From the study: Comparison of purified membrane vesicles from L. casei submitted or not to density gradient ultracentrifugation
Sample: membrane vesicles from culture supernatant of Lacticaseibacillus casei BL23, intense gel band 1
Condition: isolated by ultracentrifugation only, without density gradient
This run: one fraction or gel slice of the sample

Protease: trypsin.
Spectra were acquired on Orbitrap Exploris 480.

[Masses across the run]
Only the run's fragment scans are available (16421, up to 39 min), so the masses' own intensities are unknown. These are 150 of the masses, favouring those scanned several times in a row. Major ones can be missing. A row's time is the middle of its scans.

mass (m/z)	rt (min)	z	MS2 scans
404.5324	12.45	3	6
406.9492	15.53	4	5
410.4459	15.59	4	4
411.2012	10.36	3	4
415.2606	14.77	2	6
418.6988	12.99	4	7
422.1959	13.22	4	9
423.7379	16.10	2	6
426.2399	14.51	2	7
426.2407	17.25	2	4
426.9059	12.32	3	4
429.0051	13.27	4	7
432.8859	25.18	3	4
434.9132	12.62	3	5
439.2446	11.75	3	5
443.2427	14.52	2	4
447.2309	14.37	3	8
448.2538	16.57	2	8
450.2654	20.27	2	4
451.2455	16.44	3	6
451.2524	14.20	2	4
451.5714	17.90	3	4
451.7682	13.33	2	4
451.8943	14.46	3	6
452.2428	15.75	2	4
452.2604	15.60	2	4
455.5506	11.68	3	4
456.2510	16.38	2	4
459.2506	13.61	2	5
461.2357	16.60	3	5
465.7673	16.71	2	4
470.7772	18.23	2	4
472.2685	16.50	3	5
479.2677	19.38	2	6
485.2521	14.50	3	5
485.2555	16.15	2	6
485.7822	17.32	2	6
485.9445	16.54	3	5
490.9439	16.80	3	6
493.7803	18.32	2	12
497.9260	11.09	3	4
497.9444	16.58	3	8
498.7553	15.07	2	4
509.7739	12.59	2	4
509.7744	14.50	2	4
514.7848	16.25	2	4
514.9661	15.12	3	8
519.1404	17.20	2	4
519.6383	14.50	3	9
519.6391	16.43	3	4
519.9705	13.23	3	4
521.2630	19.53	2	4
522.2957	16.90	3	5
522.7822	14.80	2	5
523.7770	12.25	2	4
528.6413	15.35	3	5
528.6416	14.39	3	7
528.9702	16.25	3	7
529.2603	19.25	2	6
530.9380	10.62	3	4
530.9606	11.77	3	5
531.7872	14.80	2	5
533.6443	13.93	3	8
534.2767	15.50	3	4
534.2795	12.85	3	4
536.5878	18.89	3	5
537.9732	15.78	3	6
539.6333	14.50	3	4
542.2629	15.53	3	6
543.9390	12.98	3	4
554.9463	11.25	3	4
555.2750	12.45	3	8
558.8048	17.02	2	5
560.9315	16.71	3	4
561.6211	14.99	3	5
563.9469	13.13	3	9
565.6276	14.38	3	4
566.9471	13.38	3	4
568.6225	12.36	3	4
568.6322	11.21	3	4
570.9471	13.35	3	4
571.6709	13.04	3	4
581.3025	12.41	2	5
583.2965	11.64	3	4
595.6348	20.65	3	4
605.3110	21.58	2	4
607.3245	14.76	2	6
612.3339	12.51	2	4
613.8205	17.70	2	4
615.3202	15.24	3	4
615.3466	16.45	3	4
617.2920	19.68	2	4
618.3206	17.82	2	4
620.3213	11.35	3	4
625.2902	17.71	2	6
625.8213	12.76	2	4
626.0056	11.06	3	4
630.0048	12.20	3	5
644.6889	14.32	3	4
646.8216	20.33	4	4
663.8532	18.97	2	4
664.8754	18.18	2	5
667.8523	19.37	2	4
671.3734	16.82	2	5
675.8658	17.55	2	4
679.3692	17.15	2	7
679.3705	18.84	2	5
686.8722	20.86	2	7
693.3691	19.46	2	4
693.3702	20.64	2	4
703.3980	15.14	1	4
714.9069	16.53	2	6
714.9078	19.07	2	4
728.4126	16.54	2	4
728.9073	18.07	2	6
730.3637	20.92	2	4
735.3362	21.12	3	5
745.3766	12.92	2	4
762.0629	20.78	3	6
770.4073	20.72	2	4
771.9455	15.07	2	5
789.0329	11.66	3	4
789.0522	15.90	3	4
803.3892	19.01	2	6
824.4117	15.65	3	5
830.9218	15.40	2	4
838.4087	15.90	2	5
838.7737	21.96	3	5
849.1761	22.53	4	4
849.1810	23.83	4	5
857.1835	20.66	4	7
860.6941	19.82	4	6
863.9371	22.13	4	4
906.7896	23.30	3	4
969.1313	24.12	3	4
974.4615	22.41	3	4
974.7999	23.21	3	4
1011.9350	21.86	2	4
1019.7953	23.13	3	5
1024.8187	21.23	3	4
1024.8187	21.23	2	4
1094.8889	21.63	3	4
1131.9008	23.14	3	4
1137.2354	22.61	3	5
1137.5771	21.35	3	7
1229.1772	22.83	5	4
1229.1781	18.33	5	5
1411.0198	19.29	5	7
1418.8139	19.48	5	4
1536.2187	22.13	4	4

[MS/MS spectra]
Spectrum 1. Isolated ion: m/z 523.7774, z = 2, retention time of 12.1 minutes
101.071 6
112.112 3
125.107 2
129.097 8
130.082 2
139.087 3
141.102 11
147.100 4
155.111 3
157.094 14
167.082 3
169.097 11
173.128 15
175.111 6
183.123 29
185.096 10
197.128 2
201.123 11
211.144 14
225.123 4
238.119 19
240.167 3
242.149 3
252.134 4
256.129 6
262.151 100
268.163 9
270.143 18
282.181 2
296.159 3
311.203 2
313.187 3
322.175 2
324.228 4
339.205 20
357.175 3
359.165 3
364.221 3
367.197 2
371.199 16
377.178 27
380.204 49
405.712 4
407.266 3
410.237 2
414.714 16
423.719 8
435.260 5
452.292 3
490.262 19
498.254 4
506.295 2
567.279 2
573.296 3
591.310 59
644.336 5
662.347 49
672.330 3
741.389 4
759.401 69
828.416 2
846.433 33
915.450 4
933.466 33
Interpretation: LSSPATLN[+0.9840]SR
Reliability: near certain, 99%
Alternatives: -
From: Trypsin (P00761, Sus scrofa), a common contaminant
Peak labels: 262.151 y2 | 377.178 y3 | 490.262 y4 | 591.310 y5 | 296.159 y5++ | 662.347 y6 | 759.401 y7 | 380.204 y7++ | 846.433 y8 | 423.719 y8++ | 933.466 y9 | 201.123 b2 | 359.165 y3-H2O | 573.296 y5-H2O | 644.336 y6-H2O | 741.389 y7-H2O | 371.199 y7-H2O++ | 828.416 y8-H2O | 414.714 y8-H2O++ | 915.450 y9-H2O | 270.143 b3-H2O | 367.197 b4-H2O | 173.128 a2 | 141.102 internal PA-CO | 169.097 internal PA | 238.119 internal SPA-H2O | 256.129 internal SPA | 357.175 internal SPAT | 498.254 internal PATLN[+0.9840]

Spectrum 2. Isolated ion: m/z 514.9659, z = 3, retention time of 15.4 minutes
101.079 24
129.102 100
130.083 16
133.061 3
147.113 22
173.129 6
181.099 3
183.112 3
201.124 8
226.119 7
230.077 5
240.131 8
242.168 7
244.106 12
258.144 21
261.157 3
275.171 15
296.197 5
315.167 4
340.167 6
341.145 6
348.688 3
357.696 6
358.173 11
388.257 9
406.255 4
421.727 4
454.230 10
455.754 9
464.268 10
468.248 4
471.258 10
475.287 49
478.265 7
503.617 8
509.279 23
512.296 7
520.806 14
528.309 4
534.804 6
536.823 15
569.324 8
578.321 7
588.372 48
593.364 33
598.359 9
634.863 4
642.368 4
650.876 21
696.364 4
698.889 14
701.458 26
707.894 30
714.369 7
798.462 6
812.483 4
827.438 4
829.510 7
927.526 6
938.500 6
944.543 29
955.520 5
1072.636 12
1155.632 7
Interpretation: KNN[+0.9840]LKDQLISLQK
Reliability: very likely, 90%
Alternatives: KN[+0.9840]NLKDQLISLQK - long shot, 5%
These differ only in where the modification sits.
From: Cell wall hydrolase P40 (BGL52_00090, A0AAN1EXK5)
Peak labels for the leading candidate: 147.113 y1 | 275.171 y2 | 388.257 y3 | 475.287 y4 | 588.372 y5 | 701.458 y6 | 829.510 y7 | 944.543 y8 | 1072.636 y9 | 536.823 y9++ | 593.364 y10++ | 650.876 y11++ | 707.894 y12++ | 358.173 b3 | 471.258 b4 | 714.369 b6 | 357.696 b6++ | 421.727 b7++ | 955.520 b8 | 478.265 b8++ | 534.804 b9++ | 1155.632 b10 | 578.321 b10++ | 634.863 b11++ | 698.889 b12++ | 129.102 y1-H2O | 258.144 y2-NH3 | 812.483 y7-NH3 | 406.255 y7-H2O++ | 927.526 y8-NH3 | 464.268 y8-NH3++ | 528.309 y9-NH3++ | 642.368 y11-NH3++ | 226.119 b2-NH3 | 340.167 b3-H2O | 341.145 b3-NH3 | 454.230 b4-NH3 | 696.364 b6-H2O | 348.688 b6-H2O++ | 938.500 b8-NH3 | 569.324 b10-H2O++ | 173.129 internal IS-CO | 183.112 internal IS-H2O | 201.124 internal IS | 230.077 internal NN[+0.9840]

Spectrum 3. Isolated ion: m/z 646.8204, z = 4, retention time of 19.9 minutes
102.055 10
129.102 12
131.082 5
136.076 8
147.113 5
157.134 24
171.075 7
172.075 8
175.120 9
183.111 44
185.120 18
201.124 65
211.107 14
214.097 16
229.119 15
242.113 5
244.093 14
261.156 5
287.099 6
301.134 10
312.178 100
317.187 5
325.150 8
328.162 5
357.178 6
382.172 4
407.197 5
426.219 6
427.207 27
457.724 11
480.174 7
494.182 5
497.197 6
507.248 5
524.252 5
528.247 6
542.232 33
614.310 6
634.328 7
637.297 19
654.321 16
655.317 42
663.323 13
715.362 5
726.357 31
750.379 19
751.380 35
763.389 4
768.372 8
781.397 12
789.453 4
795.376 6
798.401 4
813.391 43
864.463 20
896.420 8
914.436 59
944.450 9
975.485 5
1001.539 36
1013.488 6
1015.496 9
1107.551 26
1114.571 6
Interpretation: EVNGDQIDADKLATTVTSALDN[+0.9840]HR
Reliability: very likely, 90%
Alternatives: -
From: L,D-TPase catalytic domain-containing protein (B5QT79)
Peak labels: 175.120 y1 | 312.178 y2 | 427.207 y3 | 542.232 y4 | 655.317 y5 | 328.162 y5++ | 726.357 y6 | 813.391 y7 | 407.197 y7++ | 914.436 y8 | 457.724 y8++ | 229.119 b2 | 795.376 y7-H2O | 896.420 y8-H2O | 211.107 b2-H2O | 325.150 b3-H2O | 382.172 b4-H2O | 497.197 b5-H2O | 102.055 a1 | 201.124 a2 | 244.093 internal DQ | 287.099 internal NGD | 357.178 internal DQI

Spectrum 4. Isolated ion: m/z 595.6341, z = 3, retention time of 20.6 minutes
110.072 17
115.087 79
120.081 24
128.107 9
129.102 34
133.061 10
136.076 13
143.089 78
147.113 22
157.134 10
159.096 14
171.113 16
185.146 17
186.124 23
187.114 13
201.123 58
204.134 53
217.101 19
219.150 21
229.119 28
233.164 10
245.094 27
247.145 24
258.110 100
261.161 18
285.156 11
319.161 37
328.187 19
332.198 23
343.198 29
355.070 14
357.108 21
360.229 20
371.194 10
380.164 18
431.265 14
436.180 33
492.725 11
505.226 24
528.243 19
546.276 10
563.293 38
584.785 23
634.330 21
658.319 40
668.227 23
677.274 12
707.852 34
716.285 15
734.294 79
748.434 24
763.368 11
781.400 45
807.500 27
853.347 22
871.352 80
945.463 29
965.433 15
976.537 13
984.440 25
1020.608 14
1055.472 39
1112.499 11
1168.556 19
Interpretation: AADIVFLALHGGDGEN[+0.9840]GK
Reliability: near certain, 99%
Alternatives: -
From: D-alanine--D-alanine ligase (ddl, B3W7C1)
Peak labels: 147.113 y1 | 204.134 y2 | 319.161 y3 | 505.226 y5 | 677.274 y7 | 734.294 y8 | 871.352 y9 | 436.180 y9++ | 984.440 y10 | 492.725 y10++ | 1055.472 y11 | 528.243 y11++ | 1168.556 y12 | 584.785 y12++ | 658.319 y13++ | 707.852 y14++ | 258.110 b3 | 371.194 b4 | 129.102 y1-H2O | 186.124 y2-H2O | 716.285 y8-H2O | 853.347 y9-H2O | 115.087 a2 | 343.198 a4 | 201.123 internal DI-CO | 219.150 internal VF-CO | 229.119 internal DI | 233.164 internal FL-CO | 247.145 internal VF | 261.161 internal FL | 328.187 internal DIV | 332.198 internal FLA | 360.229 internal IVF | 431.265 internal VFLA | 110.072 immonium H | 120.081 immonium F

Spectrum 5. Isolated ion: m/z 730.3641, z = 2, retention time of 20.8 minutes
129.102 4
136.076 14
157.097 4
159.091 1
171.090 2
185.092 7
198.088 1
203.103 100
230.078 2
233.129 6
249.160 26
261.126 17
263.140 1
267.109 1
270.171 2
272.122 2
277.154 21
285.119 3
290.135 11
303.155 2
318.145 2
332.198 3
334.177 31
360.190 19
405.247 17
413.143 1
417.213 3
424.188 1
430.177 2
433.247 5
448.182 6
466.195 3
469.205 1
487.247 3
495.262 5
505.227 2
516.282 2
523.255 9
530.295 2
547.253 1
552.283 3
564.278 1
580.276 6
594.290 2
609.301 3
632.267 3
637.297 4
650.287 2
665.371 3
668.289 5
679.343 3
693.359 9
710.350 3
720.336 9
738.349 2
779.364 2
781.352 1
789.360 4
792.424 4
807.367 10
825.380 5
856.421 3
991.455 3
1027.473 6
Interpretation: YLGVPYVYGGTSPS
Reliability: near certain, 99%
Alternatives: -
From: NlpC/P60 family protein (BGL52_09555, A0AAN1EZG2)
Peak labels: 203.103 y2 | 290.135 y3 | 505.227 y6 | 668.289 y7 | 1027.473 y10 | 277.154 b2 | 334.177 b3 | 433.247 b4 | 530.295 b5 | 693.359 b6 | 792.424 b7 | 185.092 y2-H2O | 272.122 y3-H2O | 249.160 a2 | 405.247 a4 | 129.102 internal GV-CO | 157.097 internal GV | 233.129 internal PY-CO | 261.126 internal PY | 263.140 internal YV | 360.190 internal VPY | 417.213 internal GVPY | 523.255 internal PYVY | 580.276 internal PYVYG | 637.297 internal PYVYGG | 136.076 immonium Y

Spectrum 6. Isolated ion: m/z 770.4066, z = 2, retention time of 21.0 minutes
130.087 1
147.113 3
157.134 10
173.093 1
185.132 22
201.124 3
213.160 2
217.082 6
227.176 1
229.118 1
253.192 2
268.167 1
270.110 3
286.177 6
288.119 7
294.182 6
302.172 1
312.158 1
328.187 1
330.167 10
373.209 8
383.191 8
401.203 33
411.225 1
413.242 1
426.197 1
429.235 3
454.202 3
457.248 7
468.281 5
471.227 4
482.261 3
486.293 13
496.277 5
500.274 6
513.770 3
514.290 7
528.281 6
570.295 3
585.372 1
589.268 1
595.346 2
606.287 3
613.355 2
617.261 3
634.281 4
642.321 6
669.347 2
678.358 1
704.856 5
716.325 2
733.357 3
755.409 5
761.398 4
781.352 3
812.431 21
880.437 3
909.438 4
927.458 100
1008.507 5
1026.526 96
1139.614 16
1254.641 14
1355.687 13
Interpretation: IATDIVN[+0.9840]GLNAYFK
Reliability: near certain, 99%
Alternatives: -
From: N-acetylmuramoyl-L-alanine amidase (BGL52_07445, A0AAN1C8C7)
Peak labels: 147.113 y1 | 294.182 y2 | 457.248 y3 | 528.281 y4 | 642.321 y5 | 755.409 y6 | 812.431 y7 | 927.458 y8 | 1026.526 y9 | 513.770 y9++ | 1139.614 y10 | 1254.641 y11 | 1355.687 y12 | 678.358 y12++ | 185.132 b2 | 286.177 b3 | 401.203 b4 | 514.290 b5 | 613.355 b6 | 130.087 y1-NH3 | 669.347 y12-H2O++ | 704.856 y13-H2O++ | 268.167 b3-H2O | 383.191 b4-H2O | 496.277 b5-H2O | 595.346 b6-H2O | 157.134 a2 | 373.209 a4 | 486.293 a5 | 761.398 prec-H2O++ | 173.093 internal AT | 201.124 internal DI-CO | 213.160 internal IV | 217.082 internal TD | 229.118 internal DI | 270.110 internal ATD-H2O | 288.119 internal ATD | 312.158 internal TDI-H2O | 328.187 internal DIV | 330.167 internal TDI | 429.235 internal TDIV

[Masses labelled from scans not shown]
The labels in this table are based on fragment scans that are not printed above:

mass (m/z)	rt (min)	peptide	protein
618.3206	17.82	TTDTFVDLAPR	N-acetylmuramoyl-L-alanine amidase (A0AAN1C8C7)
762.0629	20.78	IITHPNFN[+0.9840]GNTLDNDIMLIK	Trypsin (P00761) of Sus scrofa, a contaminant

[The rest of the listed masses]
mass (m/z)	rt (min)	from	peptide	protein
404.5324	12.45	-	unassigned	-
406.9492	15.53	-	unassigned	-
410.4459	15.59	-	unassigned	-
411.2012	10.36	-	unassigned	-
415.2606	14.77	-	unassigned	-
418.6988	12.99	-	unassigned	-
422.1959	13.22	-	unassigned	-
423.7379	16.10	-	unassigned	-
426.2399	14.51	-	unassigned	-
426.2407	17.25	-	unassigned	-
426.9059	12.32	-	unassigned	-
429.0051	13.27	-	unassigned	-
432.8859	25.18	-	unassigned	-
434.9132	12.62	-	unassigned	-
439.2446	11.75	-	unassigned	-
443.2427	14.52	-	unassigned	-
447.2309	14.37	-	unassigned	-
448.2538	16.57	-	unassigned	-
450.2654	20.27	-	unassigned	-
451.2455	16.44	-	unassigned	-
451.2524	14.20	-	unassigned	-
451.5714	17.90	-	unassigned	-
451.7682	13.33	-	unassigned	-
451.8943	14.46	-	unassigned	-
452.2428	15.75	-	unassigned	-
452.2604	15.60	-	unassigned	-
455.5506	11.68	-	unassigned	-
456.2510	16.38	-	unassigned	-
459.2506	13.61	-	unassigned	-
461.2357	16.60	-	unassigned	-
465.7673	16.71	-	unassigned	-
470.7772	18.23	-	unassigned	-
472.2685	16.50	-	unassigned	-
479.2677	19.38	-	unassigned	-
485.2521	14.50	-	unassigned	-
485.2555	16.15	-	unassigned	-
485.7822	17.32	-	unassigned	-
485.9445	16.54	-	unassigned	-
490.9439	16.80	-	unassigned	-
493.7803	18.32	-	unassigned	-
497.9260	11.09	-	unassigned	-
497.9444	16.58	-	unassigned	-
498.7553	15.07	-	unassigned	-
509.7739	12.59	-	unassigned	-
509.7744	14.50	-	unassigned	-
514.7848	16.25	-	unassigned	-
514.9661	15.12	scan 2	KNN[+0.9840]LKDQLISLQK (site uncertain)	Cell wall hydrolase P40 (A0AAN1EXK5)
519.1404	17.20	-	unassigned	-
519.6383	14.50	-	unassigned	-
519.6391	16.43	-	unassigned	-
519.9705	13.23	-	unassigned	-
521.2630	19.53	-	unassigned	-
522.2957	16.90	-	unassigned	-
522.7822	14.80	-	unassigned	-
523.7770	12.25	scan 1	LSSPATLN[+0.9840]SR	Trypsin (P00761) of Sus scrofa, a contaminant
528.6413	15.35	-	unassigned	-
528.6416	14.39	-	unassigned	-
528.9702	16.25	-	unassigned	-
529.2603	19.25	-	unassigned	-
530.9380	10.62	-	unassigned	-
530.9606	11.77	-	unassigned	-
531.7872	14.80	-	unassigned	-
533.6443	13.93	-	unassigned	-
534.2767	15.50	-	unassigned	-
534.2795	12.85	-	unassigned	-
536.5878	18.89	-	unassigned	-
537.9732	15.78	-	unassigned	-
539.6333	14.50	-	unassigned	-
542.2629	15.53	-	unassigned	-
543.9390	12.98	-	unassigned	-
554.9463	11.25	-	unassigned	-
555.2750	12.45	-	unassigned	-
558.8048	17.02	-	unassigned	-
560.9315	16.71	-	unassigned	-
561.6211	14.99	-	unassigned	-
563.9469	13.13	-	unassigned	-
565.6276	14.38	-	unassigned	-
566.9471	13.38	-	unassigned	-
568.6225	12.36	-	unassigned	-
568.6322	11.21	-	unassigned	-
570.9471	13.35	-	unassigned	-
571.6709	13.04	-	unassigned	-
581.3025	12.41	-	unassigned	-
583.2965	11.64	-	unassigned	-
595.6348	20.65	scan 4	AADIVFLALHGGDGEN[+0.9840]GK	ddl
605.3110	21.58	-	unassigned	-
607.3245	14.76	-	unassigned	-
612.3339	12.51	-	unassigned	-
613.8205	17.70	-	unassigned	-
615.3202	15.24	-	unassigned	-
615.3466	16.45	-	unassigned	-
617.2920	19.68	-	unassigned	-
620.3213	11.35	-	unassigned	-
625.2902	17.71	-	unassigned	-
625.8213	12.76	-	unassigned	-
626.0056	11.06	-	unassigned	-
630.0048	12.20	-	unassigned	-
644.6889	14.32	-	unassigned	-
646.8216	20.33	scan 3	EVNGDQIDADKLATTVTSALDN[+0.9840]HR	L,D-TPase catalytic domain-containing protein (B5QT79)
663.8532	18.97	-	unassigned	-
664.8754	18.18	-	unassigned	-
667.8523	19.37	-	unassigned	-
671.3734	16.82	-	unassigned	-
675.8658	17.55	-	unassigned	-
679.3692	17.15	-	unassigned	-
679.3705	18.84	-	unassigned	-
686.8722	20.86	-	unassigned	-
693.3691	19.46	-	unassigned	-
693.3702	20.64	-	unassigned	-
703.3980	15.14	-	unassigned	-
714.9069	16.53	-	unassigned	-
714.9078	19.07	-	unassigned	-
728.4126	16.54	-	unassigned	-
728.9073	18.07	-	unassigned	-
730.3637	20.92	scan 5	YLGVPYVYGGTSPS	NlpC/P60 family protein (A0AAN1EZG2)
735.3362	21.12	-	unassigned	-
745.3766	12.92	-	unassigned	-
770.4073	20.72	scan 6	IATDIVN[+0.9840]GLNAYFK	N-acetylmuramoyl-L-alanine amidase (A0AAN1C8C7)
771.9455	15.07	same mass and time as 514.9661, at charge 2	KNN[+0.9840]LKDQLISLQK (site uncertain)	Cell wall hydrolase P40 (A0AAN1EXK5)
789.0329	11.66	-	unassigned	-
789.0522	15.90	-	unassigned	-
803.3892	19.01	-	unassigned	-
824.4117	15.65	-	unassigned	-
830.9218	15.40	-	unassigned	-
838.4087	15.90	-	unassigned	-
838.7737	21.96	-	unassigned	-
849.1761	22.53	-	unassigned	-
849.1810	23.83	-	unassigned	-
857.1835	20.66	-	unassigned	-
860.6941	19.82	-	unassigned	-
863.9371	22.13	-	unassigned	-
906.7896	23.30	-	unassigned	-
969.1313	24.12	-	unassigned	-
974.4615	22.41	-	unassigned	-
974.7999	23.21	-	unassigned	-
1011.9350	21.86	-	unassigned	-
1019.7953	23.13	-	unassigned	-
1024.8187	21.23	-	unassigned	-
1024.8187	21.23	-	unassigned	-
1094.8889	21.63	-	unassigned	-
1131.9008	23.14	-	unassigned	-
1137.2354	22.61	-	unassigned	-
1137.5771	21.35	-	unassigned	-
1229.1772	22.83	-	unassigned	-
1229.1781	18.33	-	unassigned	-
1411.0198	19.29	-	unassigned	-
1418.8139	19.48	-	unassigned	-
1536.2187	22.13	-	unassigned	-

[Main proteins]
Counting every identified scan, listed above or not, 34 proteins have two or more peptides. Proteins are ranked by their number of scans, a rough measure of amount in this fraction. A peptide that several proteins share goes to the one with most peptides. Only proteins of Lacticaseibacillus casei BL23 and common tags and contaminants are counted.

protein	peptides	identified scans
Cell wall hydrolase P40 (BGL52_00090, A0AAN1EXK5)	13	107
Phosphoglycerate kinase (pgk, B3WCW5)	21	38
Trypsin (P00761, Sus scrofa), a common contaminant	8	33
L,D-TPase catalytic domain-containing protein (B5QT79)	20	30
Enolase (eno, B3WCW7)	16	23
N-acetylmuramoyl-L-alanine amidase (BGL52_07445, A0AAN1C8C7)	8	17
D-alanine--D-alanine ligase (ddl, B3W7C1)	9	14
Elongation factor Tu (tuf, B3WE38)	9	11
Cytochrome c (CYCS, P62894, Bos taurus), a common contaminant	7	11
NlpC/P60 family protein (BGL52_09555, A0AAN1EZG2)	7	7
Hemoglobin subunit alpha (HBA, P01966, Bos taurus), a common contaminant	4	7
Hemoglobin fetal subunit beta (P02081, Bos taurus), a common contaminant	5	6
Keratin, type I cytoskeletal 10 (KRT10, P13645, Homo sapiens), a common contaminant	5	6
3-oxoacyl-[acyl-carrier-protein] synthase 2 (fabF, A0AAN1EZM5)	3	6
cysteine-S-conjugate beta-lyase (malY, A6YH85)	5	5
Mannitol-1-phosphate 5-dehydrogenase (mtlD, B3WBT3)	4	5
Tagatose 1,6-diphosphate aldolase (lacD, A0AAN1KF84)	4	5
serine-type D-Ala-D-Ala carboxypeptidase (BGL52_01075, A0AAN1C613)	3	5
Alpha-1-antiproteinase (SERPINA1, P34955, Bos taurus), a common contaminant	4	4
Albumin (ALB, P02769, Bos taurus), a common contaminant	4	4
Keratin, type II cytoskeletal 1 (KRT1, P04264, Homo sapiens), a common contaminant	4	4
Alpha-2-HS-glycoprotein (AHSG, P12763, Bos taurus), a common contaminant	2	4
Inter-alpha-trypsin inhibitor heavy chain H4 (ITIH4, Q3T052, Bos taurus), a common contaminant	3	3
Beta sliding clamp (dnaN, A0AAN1EXF6)	3	3
Ribosome-binding ATPase YchF (ychF, A0AAN1EXP1)	3	3
Glyceraldehyde-3-phosphate dehydrogenase (gap, A0AAN1C7A1)	3	3
Antithrombin-III (SERPINC1, P41361, Bos taurus), a common contaminant	2	3
Hemoglobin subunit beta (HBB, P02070, Bos taurus), a common contaminant	2	3
Adenylosuccinate synthetase (purA, B3W7G1)	2	2
DNA-directed RNA polymerase subunit alpha (rpoA, B3WAJ2)	2	2
UDP-N-acetylmuramate--L-alanine ligase (murC, B3WF58)	2	2
Albumin (ALB, P02768, Homo sapiens), a common contaminant	2	2
Penicillin-binding protein (BGL52_07235, A0AAN1C8D8)	2	2
MalE2 (malE2, B0L7B4)	2	2